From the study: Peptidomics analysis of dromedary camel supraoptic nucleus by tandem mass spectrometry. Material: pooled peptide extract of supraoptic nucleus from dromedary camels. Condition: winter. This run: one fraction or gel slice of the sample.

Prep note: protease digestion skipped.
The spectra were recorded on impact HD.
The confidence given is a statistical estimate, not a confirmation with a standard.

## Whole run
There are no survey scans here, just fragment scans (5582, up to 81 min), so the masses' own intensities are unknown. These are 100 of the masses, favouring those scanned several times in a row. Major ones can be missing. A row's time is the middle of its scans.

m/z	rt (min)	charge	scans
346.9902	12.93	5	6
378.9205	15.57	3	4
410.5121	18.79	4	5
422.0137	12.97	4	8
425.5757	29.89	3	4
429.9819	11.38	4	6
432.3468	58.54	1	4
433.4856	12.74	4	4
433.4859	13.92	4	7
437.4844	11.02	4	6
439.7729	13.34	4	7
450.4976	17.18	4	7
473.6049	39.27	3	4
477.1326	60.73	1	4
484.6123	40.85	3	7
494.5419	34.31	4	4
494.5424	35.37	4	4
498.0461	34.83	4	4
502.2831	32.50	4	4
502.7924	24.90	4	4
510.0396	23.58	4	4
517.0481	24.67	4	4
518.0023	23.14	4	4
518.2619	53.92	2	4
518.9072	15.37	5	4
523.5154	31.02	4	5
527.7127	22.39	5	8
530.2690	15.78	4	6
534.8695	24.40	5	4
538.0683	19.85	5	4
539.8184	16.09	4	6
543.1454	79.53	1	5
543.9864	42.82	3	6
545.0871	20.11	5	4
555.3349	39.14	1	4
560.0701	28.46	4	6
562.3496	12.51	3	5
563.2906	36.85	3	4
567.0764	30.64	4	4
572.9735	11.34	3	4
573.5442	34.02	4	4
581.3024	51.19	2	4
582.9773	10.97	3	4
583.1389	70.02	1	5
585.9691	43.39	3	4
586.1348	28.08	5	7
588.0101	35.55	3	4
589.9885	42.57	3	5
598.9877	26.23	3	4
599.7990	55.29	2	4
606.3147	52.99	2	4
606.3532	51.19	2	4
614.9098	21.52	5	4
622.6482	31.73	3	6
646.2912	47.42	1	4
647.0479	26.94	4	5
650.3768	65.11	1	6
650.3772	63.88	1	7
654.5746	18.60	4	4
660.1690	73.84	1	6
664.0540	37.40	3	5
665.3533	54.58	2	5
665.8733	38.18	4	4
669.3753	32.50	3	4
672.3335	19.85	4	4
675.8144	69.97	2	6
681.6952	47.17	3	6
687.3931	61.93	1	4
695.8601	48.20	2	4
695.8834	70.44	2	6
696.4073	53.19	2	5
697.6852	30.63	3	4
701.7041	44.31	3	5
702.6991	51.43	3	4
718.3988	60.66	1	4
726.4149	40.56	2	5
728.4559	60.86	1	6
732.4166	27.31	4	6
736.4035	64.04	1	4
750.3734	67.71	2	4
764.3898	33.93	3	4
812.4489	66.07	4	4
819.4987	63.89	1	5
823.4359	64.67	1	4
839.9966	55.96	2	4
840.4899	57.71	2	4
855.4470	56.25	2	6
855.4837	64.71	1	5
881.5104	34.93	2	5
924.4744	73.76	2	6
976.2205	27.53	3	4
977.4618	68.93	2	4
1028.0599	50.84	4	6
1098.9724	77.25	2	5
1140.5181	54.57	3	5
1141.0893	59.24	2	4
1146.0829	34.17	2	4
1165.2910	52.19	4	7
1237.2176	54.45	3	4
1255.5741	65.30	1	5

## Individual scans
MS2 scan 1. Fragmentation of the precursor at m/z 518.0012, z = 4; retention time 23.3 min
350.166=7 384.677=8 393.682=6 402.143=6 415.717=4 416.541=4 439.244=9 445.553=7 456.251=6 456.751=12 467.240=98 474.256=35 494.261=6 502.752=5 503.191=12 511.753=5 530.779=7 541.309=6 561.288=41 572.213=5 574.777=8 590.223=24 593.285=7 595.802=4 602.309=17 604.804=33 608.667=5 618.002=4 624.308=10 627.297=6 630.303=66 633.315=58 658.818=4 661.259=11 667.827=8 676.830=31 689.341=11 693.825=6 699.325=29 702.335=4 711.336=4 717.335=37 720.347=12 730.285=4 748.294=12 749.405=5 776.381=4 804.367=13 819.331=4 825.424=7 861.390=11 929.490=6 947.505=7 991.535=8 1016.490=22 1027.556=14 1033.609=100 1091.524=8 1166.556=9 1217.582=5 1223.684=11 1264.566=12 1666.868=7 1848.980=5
Interpretation: RFYYSSGSSSPTHAKSAHV [0.99]
From: Claudin-11 (Claudin-11, A0A5N4EK57)
Ions assigned:
b5-H2O 2+: 350.166
b6-H2O 2+: 393.682
a3: 439.244
b3: 467.240
y9 2+: 474.256
y5: 541.309
y11 2+: 561.288
y12-H2O 2+: 595.802
a4: 602.309
y12 2+: 604.804
y13-H2O 2+: 624.308
b4: 630.303
y13 2+: 633.315
y14-H2O 2+: 667.827
y14 2+: 676.830
a5: 689.341
b5-H2O: 699.325
y15-H2O 2+: 711.336
b5: 717.335
y15 2+: 720.347
y7: 749.405
b6: 804.367
b7: 861.390
y9-H2O: 929.490
y9: 947.505

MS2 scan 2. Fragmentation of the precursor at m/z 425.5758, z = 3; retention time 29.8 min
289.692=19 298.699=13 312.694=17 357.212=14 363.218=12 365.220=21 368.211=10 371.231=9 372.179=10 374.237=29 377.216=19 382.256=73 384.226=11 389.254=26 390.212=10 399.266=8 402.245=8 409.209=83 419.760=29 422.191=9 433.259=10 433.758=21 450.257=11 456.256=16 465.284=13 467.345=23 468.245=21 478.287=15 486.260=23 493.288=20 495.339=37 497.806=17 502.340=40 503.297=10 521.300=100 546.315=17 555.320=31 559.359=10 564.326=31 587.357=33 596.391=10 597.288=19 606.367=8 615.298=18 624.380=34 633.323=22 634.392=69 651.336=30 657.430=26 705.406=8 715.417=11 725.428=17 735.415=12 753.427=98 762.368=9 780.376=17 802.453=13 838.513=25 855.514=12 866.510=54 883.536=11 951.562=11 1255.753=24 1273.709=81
Interpretation: PRKIEEIKDF [0.99]
From: Large ribosomal subunit protein eL38 (Cadr_000019766, A0A5N4D1D9)
Ions assigned:
b5 2+: 312.694
IKD internal: 357.212
b6-H2O 2+: 368.211
KIE internal: 371.231
IEE internal: 372.179
b6 2+: 377.216
b3: 382.256
y3: 409.209
b7 2+: 433.758
a4: 467.345
b4: 495.339
b8 2+: 497.806
b9-H2O 2+: 546.315
b9 2+: 555.320
a5: 596.391
b5-H2O: 606.367
b5: 624.380
y5-H2O: 633.323
y5: 651.336
a6: 725.428
b6-H2O: 735.415
b6: 753.427
y6-H2O: 762.368
y6: 780.376
a7: 838.513
b7: 866.510

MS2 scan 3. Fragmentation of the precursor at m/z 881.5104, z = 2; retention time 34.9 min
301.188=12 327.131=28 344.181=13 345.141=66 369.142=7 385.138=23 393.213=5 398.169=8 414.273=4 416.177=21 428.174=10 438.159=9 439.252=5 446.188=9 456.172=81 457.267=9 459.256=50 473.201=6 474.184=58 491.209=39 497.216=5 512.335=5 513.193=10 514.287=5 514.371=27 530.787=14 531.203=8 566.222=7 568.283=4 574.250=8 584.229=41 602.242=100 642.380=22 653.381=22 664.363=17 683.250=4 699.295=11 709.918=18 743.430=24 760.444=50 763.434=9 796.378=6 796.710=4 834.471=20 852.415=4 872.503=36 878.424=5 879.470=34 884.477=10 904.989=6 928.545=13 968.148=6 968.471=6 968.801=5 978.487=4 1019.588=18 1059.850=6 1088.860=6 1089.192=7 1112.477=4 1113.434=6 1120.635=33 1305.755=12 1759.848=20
Interpretation: LETLGKTGKAVSYLGPK [0.99]
From: Copper transport protein ATOX1 (Cadr_000004922, A0A5N4ECW3)
Ions assigned:
y3: 301.188
b3: 344.181
y4: 414.273
b4-H2O: 439.252
b4: 457.267
b5: 514.287
b6: 642.380
y13 2+: 653.381
y6: 664.363
y14 2+: 709.918
b7: 743.430
y15 2+: 760.444
y7: 763.434
y8: 834.471
prec-H2O 2+: 872.503
b9: 928.545
y10: 1019.588
y11: 1120.635
y13: 1305.755

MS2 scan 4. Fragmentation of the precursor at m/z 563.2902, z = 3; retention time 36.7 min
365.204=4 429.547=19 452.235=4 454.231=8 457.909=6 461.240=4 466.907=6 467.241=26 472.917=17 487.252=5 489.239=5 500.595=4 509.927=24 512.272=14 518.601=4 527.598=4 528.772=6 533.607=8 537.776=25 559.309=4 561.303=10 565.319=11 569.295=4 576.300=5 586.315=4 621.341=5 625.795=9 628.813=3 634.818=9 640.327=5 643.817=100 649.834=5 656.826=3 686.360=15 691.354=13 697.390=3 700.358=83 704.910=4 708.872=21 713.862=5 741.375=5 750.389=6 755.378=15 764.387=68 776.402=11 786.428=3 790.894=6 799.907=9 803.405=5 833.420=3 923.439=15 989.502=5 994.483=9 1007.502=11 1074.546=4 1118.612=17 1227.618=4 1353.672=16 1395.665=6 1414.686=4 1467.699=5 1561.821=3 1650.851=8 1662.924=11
Interpretation: ARHFGKEFTPDLQAA [0.99]
From: Hemoglobin subunit beta (HBB, P68231) (or a close relative)
Ions assigned:
b3: 365.204
PDLQ internal: 454.231
b8 2+: 487.252
b4: 512.272
b9-H2O 2+: 528.772
b9 2+: 537.776
b5: 569.295
b11 2+: 643.817
b12-H2O 2+: 691.354
b6: 697.390
b12 2+: 700.358
b13-H2O 2+: 755.378
b13 2+: 764.387
b14-H2O 2+: 790.894
b14 2+: 799.907
b9: 1074.546

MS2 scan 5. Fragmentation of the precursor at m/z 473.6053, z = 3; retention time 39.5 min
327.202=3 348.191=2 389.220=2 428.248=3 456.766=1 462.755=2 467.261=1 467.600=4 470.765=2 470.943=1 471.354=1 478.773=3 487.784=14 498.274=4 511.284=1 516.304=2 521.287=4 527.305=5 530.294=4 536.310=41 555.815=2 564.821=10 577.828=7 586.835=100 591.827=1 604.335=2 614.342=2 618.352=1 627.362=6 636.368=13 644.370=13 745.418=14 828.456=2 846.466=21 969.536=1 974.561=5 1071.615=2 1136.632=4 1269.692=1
Interpretation: FVTPKTTGARVEL [0.99]
From: 2',3'-cyclic-nucleotide 3'-phosphodiesterase (Cadr_000019595, A0A5N4D494)
Ions assigned:
TPK internal: 327.202
b3: 348.191
TPKT internal: 428.248
prec-H2O 3+: 467.600
y9 2+: 487.784
y10-H2O 2+: 527.305
b10 2+: 530.294
y10 2+: 536.310
y11-H2O 2+: 577.828
y11 2+: 586.835
y12-H2O 2+: 627.362
y12 2+: 636.368
y6: 644.370
y7: 745.418
y8-H2O: 828.456
y8: 846.466
y9: 974.561
y10: 1071.615
b12-H2O: 1269.692

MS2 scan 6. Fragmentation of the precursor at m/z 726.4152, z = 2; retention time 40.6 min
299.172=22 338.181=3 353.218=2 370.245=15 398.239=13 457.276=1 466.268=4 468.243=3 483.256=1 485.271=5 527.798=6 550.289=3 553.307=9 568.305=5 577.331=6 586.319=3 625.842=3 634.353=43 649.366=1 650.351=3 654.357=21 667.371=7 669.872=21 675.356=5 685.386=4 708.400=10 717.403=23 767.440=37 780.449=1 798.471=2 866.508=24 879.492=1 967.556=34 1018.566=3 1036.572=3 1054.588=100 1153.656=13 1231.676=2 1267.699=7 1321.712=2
Interpretation: LANVSTVLTSKYR [0.99]
From: Hemoglobin subunit alpha (HBA, P63106) (or a close relative)
Ions assigned:
b3: 299.172
y2: 338.181
a4: 370.245
b4: 398.239
a5: 457.276
b5-NH3: 468.243
b5: 485.271
y9 2+: 527.798
y4: 553.307
b6-H2O: 568.305
y10 2+: 577.331
b6: 586.319
y11-NH3 2+: 625.842
y11 2+: 634.353
y5: 654.357
b7-H2O: 667.371
y12 2+: 669.872
b7: 685.386
prec-H2O 2+: 717.403
y6: 767.440
b8: 798.471
y7: 866.508
y8: 967.556
y9-H2O: 1036.572
y9: 1054.588
y10: 1153.656
y11: 1267.699
y12-NH3: 1321.712

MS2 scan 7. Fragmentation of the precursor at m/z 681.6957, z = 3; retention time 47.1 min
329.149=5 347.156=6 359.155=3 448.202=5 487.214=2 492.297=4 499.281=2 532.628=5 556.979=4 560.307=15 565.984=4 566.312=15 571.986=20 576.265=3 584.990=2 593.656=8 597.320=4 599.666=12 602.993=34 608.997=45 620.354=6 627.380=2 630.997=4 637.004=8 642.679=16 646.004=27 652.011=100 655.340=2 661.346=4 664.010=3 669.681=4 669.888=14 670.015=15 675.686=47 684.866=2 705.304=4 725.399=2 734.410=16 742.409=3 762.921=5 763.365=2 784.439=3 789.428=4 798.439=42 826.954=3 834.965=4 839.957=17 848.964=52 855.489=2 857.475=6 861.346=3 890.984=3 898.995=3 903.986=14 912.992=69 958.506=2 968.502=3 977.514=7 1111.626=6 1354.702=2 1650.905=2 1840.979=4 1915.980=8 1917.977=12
Interpretation: (+42.01)-ASKGLKDLKQQVEGATQEA [0.65]; or ASK(+42.01)GLKDLKQQVEGATQEA [0.15]; or ASKGLK(+42.01)DLKQQVEGATQEA [0.15]
These differ only in where the modification sits.
From: Adipogenesis regulatory factor (Cadr_000009002, A0A5N4DJ89)
Ions assigned, assuming the first:
y3: 347.156
TQE internal: 359.155
y4: 448.202
b9 2+: 492.297
b5: 499.281
y6: 576.265
b11 2+: 620.354
b6: 627.380
b12 2+: 669.888
prec-H2O 3+: 675.686
y7: 705.304
b13-H2O 2+: 725.399
b13 2+: 734.410
b7: 742.409
b14 2+: 762.921
b15-H2O 2+: 789.428
b15 2+: 798.439
b16-H2O 2+: 839.957
b16 2+: 848.964
b8: 855.489
b17-H2O 2+: 903.986
b17 2+: 912.992
b18-H2O 2+: 968.502
b18 2+: 977.514

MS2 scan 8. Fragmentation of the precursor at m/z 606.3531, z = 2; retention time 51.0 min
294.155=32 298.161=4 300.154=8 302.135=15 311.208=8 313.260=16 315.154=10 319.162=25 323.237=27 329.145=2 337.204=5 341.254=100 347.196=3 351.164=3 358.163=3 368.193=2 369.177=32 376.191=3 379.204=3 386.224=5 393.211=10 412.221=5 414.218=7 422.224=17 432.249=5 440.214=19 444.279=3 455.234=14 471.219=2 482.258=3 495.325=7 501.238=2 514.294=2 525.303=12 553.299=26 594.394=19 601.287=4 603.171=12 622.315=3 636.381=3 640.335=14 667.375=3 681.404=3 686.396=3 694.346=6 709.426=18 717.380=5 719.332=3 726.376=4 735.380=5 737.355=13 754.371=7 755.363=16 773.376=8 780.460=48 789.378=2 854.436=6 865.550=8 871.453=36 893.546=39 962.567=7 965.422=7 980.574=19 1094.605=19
Interpretation: KVLPGVDALSNV [0.99]
From: Phosphoglycerate kinase (Cadr_000003108, A0A5N4C286)
Ions assigned:
DAL internal: 300.154
y3-NH3: 302.135
a3: 313.260
y3: 319.162
b3: 341.254
PGVD internal: 369.177
y4: 432.249
PGVDA internal: 440.214
b5: 495.325
PGVDAL internal: 553.299
b6: 594.394
y6-NH3: 601.287
b7: 709.426
y7: 717.380
b8: 780.460
y9-NH3: 854.436
a9: 865.550
y9: 871.453
b9: 893.546
b10-H2O: 962.567
b10: 980.574
b11: 1094.605

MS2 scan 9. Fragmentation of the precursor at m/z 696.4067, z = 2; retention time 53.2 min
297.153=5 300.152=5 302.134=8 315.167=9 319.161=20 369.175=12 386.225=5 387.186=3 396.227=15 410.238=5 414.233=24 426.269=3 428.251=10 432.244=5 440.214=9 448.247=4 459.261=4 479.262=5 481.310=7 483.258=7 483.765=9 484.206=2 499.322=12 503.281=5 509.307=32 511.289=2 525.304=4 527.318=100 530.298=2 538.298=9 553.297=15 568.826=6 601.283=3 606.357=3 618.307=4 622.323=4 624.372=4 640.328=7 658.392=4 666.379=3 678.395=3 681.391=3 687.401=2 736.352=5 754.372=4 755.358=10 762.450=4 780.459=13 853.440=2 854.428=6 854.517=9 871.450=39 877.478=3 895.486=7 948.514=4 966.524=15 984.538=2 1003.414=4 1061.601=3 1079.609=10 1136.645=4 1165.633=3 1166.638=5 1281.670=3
Interpretation: AALPGQPVKAPVML [0.90]
From: Amino acid transporter heavy chain SLC3A2 (Cadr_000014313, A0A5N4DNW8)
Ions assigned:
b5: 410.238
y4: 459.261
y5: 530.298
b6: 538.298
y11 2+: 568.826
y6: 658.392
prec-H2O 2+: 687.401
y8: 854.517
y11: 1136.645

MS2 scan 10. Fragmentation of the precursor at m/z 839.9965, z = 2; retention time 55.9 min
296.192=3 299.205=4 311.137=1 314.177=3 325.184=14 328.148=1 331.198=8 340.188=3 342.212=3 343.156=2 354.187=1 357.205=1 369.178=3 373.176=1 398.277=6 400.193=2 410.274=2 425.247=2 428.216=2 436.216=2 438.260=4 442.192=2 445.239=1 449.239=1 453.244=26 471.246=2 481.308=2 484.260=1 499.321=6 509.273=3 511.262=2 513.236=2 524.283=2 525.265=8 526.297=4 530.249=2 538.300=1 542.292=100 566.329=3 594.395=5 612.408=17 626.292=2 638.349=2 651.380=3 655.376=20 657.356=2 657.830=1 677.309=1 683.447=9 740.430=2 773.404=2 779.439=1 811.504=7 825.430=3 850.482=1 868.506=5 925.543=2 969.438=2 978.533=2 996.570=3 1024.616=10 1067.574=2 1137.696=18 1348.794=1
Interpretation: LGKVTIAQGGVLPNIQA [0.99]
From: Histone H4 (Cadr_000022263, A0A5N4CQI7)
Ions assigned:
b3: 299.205
LPN internal: 325.184
y3: 331.198
b4: 398.277
y4-NH3: 428.216
y4: 445.239
PNIQ internal: 453.244
b5-H2O: 481.308
b5: 499.321
y5-NH3: 525.265
y5: 542.292
b6-H2O: 594.395
b6: 612.408
y6-NH3: 638.349
y6: 655.376
b7: 683.447
b8: 811.504
b10: 925.543
b11: 1024.616
y11: 1067.574
b12: 1137.696
b14: 1348.794

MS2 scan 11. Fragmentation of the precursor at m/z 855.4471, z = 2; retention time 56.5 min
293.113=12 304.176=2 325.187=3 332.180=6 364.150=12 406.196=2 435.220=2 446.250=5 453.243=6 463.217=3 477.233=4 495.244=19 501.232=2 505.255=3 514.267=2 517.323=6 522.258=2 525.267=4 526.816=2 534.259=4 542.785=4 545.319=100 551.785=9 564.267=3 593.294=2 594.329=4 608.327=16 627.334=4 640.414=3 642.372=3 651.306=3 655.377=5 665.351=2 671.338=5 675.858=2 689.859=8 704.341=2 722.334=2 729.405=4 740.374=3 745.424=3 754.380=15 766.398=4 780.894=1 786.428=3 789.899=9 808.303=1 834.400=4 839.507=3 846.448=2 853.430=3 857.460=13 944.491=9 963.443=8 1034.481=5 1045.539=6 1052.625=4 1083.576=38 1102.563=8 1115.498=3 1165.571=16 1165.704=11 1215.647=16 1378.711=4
Interpretation: FRAAVPSGASTGIYEAL [0.99]
From: Enolase (Cadr_000013178, A0A5N4DC45)
Ions assigned:
YE internal: 293.113
b2: 304.176
y3: 332.180
YEA internal: 364.150
IYE internal: 406.196
TGIY internal: 435.220
b4: 446.250
GIYE internal: 463.217
y4-H2O: 477.233
y4: 495.244
PSGAST internal: 501.232
b11-H2O 2+: 514.267
a5: 517.323
b12-H2O 2+: 542.785
b5: 545.319
b12 2+: 551.785
y5: 608.327
b6: 642.372
y6: 665.351
b14 2+: 689.859
b7: 729.405
b15 2+: 754.380
y7: 766.398
b16-H2O 2+: 780.894
b8: 786.428
b16 2+: 789.899
prec-H2O 2+: 846.448
y8: 853.430
b9: 857.460
b10: 944.491
b11: 1045.539
b12: 1102.563
y12: 1165.571
b13: 1215.647
b14: 1378.711

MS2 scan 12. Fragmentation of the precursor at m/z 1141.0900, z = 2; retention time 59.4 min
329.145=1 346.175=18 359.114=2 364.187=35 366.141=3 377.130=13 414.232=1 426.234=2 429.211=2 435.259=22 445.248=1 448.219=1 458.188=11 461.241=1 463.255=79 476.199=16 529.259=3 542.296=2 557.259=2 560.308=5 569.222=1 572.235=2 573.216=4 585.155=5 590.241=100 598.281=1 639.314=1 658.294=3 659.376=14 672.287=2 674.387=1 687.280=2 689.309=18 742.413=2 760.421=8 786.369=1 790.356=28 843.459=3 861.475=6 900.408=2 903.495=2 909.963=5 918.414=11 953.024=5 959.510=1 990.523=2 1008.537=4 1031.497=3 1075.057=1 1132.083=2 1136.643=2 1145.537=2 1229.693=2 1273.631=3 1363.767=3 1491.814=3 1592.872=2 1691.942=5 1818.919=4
Interpretation: VTYVPVTTFKNLQTVNVDEN [0.99]
From: Large ribosomal subunit protein eL31 (Cadr_000006005, A0A5N4E2N9)
Ions assigned:
NVD internal: 329.145
b3-H2O: 346.175
y3-H2O: 359.114
b3: 364.187
y3: 377.130
TVNV internal: 414.232
a4: 435.259
b4-H2O: 445.248
y4-H2O: 458.188
TYVP internal: 461.241
b4: 463.255
y4: 476.199
b5-H2O: 542.296
b5: 560.308
y5-H2O: 572.235
y5-NH3: 573.216
y5: 590.241
b6: 659.376
y6-NH3: 672.287
PVTTFK internal: 674.387
y6: 689.309
b7-H2O: 742.413
b7: 760.421
y7: 790.356
b8-H2O: 843.459
b8: 861.475
y8-H2O: 900.408
b16 2+: 903.495
y16 2+: 909.963
y8: 918.414
b17 2+: 953.024
y17 2+: 959.510
b9-H2O: 990.523
b9: 1008.537
y9: 1031.497
b19 2+: 1075.057
prec-H2O 2+: 1132.083
b10: 1136.643
y10: 1145.537
y11: 1273.631
b12: 1363.767
b13: 1491.814
b14: 1592.872
b15: 1691.942
y16: 1818.919

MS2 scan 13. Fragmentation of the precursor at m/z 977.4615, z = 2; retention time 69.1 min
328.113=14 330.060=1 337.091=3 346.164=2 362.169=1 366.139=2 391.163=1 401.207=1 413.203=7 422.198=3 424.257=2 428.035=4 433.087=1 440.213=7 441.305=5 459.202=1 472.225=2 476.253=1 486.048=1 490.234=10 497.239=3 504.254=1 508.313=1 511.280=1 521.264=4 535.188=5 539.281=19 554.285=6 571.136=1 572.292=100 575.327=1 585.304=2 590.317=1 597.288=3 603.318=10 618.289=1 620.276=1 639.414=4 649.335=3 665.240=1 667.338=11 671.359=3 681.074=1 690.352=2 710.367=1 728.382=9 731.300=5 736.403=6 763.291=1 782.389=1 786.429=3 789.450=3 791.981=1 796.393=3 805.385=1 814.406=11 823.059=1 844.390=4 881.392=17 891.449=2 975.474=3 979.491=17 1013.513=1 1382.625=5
Interpretation: VSM(+15.99)GVISDGNSYGVPDDLL [0.99]
From: Malate dehydrogenase (Cadr_000018231, A0A5N4D7Q9)
Ions assigned:
PDD internal: 328.113
b4: 391.163
b5-H2O: 472.225
b5: 490.234
y5-H2O: 554.285
y5: 572.292
b6-H2O: 585.304
b6: 603.318
y6: 671.359
b7: 690.352
y7-H2O: 710.367
y7: 728.382
b8: 805.385
b9-H2O: 844.390
y8: 891.449
b14: 1382.625

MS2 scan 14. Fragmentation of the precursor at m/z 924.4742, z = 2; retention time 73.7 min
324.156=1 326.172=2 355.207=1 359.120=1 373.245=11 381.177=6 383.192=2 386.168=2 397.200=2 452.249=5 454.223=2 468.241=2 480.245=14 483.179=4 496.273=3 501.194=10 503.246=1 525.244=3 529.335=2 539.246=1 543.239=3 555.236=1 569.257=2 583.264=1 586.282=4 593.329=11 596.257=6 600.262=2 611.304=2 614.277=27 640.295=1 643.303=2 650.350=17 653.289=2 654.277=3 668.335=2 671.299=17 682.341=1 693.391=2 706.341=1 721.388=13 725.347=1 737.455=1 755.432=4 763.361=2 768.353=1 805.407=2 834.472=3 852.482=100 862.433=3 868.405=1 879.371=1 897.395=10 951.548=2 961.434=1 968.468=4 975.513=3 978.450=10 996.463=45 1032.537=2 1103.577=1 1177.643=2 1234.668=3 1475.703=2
Interpretation: AADQDLGPEVPPEGVLGAL [0.99]
From: ProSAAS (ProSAAS, A0A5N4C195)
Ions assigned:
PPE internal: 324.156
PEV internal: 326.172
DQD internal: 359.120
y4: 373.245
PPEG internal: 381.177
DLGP internal: 383.192
b4: 386.168
PPEGV internal: 480.245
b5-H2O: 483.179
PEGVL internal: 496.273
b5: 501.194
y6: 529.335
a6: 586.282
PPEGVL internal: 593.329
b6: 614.277
a7: 643.303
b7-H2O: 653.289
b7-NH3: 654.277
b7: 671.299
y8: 755.432
b8: 768.353
y9-H2O: 834.472
y9: 852.482
b9: 897.395
y10: 951.548
a10: 968.468
b10-H2O: 978.450
b10: 996.463
y12: 1177.643
y13: 1234.668
b15: 1475.703

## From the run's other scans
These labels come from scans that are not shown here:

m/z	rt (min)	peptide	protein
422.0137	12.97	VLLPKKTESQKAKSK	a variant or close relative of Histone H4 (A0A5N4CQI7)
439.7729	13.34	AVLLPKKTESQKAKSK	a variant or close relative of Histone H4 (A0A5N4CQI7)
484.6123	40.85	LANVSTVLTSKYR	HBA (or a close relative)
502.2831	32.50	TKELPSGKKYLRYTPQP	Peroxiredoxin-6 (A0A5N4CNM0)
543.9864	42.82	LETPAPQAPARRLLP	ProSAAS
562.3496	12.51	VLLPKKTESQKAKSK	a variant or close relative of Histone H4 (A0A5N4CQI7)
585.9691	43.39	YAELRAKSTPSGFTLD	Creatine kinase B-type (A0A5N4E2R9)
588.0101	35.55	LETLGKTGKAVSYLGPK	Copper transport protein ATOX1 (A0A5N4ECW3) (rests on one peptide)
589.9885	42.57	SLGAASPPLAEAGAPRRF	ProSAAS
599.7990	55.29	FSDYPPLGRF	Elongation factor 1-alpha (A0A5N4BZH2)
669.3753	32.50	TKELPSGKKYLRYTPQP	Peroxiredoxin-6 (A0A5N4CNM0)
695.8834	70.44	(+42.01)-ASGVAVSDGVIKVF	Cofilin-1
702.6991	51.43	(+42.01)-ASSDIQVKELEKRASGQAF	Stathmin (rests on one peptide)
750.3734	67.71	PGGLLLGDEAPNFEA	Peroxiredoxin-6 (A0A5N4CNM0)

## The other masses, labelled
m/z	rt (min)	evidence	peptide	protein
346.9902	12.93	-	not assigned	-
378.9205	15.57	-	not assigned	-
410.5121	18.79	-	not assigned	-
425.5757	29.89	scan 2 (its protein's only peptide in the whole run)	PRKIEEIKDF	Large ribosomal subunit protein eL38 (A0A5N4D1D9) (rests on one peptide)
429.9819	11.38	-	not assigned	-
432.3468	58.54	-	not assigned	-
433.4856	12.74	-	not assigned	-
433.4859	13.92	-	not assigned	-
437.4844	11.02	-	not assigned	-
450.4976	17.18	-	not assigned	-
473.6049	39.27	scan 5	FVTPKTTGARVEL	2',3'-cyclic-nucleotide 3'-phosphodiesterase (A0A5N4D494)
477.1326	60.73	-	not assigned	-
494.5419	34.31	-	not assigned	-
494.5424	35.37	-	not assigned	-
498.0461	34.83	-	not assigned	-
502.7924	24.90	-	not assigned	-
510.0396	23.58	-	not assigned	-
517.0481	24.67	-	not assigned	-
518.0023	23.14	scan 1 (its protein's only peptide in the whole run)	RFYYSSGSSSPTHAKSAHV	Claudin-11 (rests on one peptide)
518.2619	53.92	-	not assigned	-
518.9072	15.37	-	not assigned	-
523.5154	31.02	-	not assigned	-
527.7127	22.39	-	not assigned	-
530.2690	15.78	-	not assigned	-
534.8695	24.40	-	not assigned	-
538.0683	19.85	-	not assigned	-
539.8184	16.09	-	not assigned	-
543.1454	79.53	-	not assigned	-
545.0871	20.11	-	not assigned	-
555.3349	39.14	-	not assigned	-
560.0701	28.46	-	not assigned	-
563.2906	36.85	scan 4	ARHFGKEFTPDLQAA	HBB (or a close relative)
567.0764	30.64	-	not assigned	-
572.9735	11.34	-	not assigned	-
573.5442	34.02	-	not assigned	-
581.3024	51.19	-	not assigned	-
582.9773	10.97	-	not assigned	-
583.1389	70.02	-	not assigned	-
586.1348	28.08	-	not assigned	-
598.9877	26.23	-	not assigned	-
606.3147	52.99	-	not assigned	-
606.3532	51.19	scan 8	KVLPGVDALSNV	Phosphoglycerate kinase (A0A5N4C286)
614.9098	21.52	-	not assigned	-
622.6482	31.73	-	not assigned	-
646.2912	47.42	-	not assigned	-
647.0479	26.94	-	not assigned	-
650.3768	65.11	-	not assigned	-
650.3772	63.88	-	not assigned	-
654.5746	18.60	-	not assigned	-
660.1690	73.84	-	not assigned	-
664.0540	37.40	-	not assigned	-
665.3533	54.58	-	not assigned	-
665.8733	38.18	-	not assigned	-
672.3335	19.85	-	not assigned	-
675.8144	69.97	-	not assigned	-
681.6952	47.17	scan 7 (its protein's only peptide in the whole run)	(+42.01)-ASKGLKDLKQQVEGATQEA (site uncertain)	Adipogenesis regulatory factor (A0A5N4DJ89) (rests on one peptide)
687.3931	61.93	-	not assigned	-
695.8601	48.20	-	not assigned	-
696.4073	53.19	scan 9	AALPGQPVKAPVML	Amino acid transporter heavy chain SLC3A2 (A0A5N4DNW8)
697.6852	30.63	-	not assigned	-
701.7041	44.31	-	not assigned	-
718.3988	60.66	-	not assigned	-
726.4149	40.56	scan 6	LANVSTVLTSKYR	HBA (or a close relative)
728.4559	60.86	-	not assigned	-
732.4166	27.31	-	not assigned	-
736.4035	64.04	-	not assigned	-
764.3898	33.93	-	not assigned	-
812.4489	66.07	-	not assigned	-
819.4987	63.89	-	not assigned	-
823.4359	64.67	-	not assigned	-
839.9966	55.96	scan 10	LGKVTIAQGGVLPNIQA	Histone H4 (A0A5N4CQI7)
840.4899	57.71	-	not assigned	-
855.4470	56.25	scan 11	FRAAVPSGASTGIYEAL	Enolase (A0A5N4DC45)
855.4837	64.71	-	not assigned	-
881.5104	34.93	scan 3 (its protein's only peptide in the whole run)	LETLGKTGKAVSYLGPK	Copper transport protein ATOX1 (A0A5N4ECW3) (rests on one peptide)
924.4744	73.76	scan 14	AADQDLGPEVPPEGVLGAL	ProSAAS
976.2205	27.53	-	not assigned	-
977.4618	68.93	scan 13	VSM(+15.99)GVISDGNSYGVPDDLL	Malate dehydrogenase (A0A5N4D7Q9)
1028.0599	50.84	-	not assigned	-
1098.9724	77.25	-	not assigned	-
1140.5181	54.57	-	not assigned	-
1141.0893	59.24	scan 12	VTYVPVTTFKNLQTVNVDEN	Large ribosomal subunit protein eL31 (A0A5N4E2N9)
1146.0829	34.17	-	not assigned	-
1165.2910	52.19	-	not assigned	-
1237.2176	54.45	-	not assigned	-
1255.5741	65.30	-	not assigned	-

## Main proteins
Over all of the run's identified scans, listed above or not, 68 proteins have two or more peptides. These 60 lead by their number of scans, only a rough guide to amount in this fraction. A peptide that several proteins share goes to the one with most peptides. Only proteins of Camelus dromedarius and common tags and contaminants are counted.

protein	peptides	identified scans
Hemoglobin subunit alpha (HBA, P63106)	23	97
Histone H4 (Cadr_000022263, A0A5N4CQI7)	8	38
Phosphoglycerate kinase (Cadr_000003108, A0A5N4C286)	9	31
Acyl-CoA-binding protein (Cadr_000006694, A0A5N4E7I5)	6	25
Enolase (Cadr_000013178, A0A5N4DC45)	7	24
Hemoglobin subunit beta (HBB, P68231)	6	19
Phosphatidylethanolamine-binding protein 1 (Cadr_000028068, A0A5N4C8W3)	4	17
Tubulin alpha chain (Cadr_000007382, A0A5N4E7A2)	7	15
ProSAAS (ProSAAS, A0A5N4C195)	5	14
Alpha-crystallin B chain (Cadr_000028992, A0A5N4C7R6)	4	14
Complexin-1 (Cadr_000002409, A0A5N4EI57)	4	14
Histone H4 (Cadr_000022244, A0A5N4CT25)	3	14
Clathrin coat assembly protein AP180 (Cadr_000009975, A0A5N4DX53)	4	12
Amino acid transporter heavy chain SLC3A2 (Cadr_000014313, A0A5N4DNW8)	4	11
Peroxiredoxin-6 (Cadr_000024370, A0A5N4CNM0)	4	11
Large ribosomal subunit protein eL31 (Cadr_000006005, A0A5N4E2N9)	2	11
Cathepsin D (Cadr_000030493, A0A5N4BY99)	5	10
Aquaporin-4 (Cadr_000028501, A0A5N4CHE4)	5	10
2',3'-cyclic-nucleotide 3'-phosphodiesterase (Cadr_000019595, A0A5N4D494)	3	10
Alpha-internexin (Cadr_000009493, A0A5N4DI42)	2	8
Cofilin-1 (Cofilin-1, A0A5N4BXP5)	2	8
Astrocytic phosphoprotein PEA-15 (Cadr_000024562, A0A5N4CP08)	2	8
Parkinson disease protein 7 homolog (Cadr_000013169, A0A5N4DDL3)	2	7
Secretogranin-2 (Cadr_000007419, A0A5N4E709)	5	6
Actin, cytoplasmic 1 (ACTB, P84336)	2	6
Elongation factor 1-alpha (Cadr_000030707, A0A5N4BZH2)	2	6
DnaJ homolog subfamily C member 5 (Cadr_000020821, A0A5N4CUZ1)	2	6
Actin-related protein 2/3 complex subunit 3 (Cadr_000027984, A0A5N4C997)	2	6
Histone H2A (Cadr_000005098, A0A5N4ECK2)	2	6
Microtubule-associated protein 1B (Cadr_000004268, A0A5N4EDJ0)	3	5
Cytochrome b-c1 complex subunit Rieske, mitochondrial (Cadr_000011449, A0A5N4DV04)	3	5
Elongation factor 1-alpha 2 (Cadr_000020842, A0A5N4CTU9)	2	5
Clusterin (Clusterin, A0A5N4CB25)	2	5
Creatine kinase B-type (Cadr_000006514, A0A5N4E2R9)	2	5
Beta-synuclein (Cadr_000025806, A0A5N4CLT3)	2	5
Palmitoyl-protein thioesterase 1 (Cadr_000013713, A0A5N4DAU0)	3	4
Ubiquitin carboxyl-terminal hydrolase (Cadr_000002128, A0A5N4EGQ9)	3	4
NAC-alpha domain-containing protein 1 (Cadr_000007697, A0A5N4DZR4)	2	4
Syntaxin-binding protein 1 (Cadr_000016270, A0A5N4EAD4)	2	4
Dihydropyrimidinase-related protein 2 (Cadr_000029623, A0A5N4CAG4)	2	4
L-lactate dehydrogenase (Cadr_000029168, A0A5N4C677)	2	4
PRA1 family protein (Cadr_000020569, A0A5N4CYR8)	2	4
Microtubule-associated protein (Cadr_000007145, A0A5N4E6K7)	3	3
Microtubule-associated protein 4 (Cadr_000020284, A0A5N4D0H6)	3	3
Ankyrin-2 (Ankyrin-2, A0A5N4EHI5)	2	3
Dystroglycan 1 (Cadr_000020343, A0A5N4CYC1)	2	3
Pyruvate kinase (Cadr_000026320, A0A5N4CF40)	2	3
Rab GDP dissociation inhibitor (Cadr_000002464, A0A5N4C2A3)	2	3
Malate dehydrogenase (Cadr_000023726, A0A5N4CXG3)	2	3
Secernin-1 (Secernin-1, A0A5N4DZL0)	2	3
Proenkephalin-B (Cadr_000021362, A0A5N4CU32)	2	3
Proenkephalin-A (Cadr_000027414, A0A5N4CBV3)	2	3
Apolipoprotein A-I (Cadr_000028932, A0A5N4C8W1)	2	3
14-3-3 protein zeta/delta (Cadr_000022631, A0A5N4CGV5)	2	3
Large ribosomal subunit protein uL23 (Cadr_000019427, A0A5N4D3L3)	2	3
Histidine triad nucleotide-binding protein 1 (Cadr_000004600, A0A5N4EBW1)	2	3
Cytochrome c oxidase subunit (Cadr_000028045, A0A5N4C8C2)	2	3
Protein S100 (Cadr_000024812, A0A5N4CPZ2)	2	3
Mitochondrial import inner membrane translocase subunit (Cadr_000006031, A0A5N4E156)	2	3
Spectrin alpha chain, non-erythrocytic 1 (Cadr_000016303, A0A5N4EA79)	2	2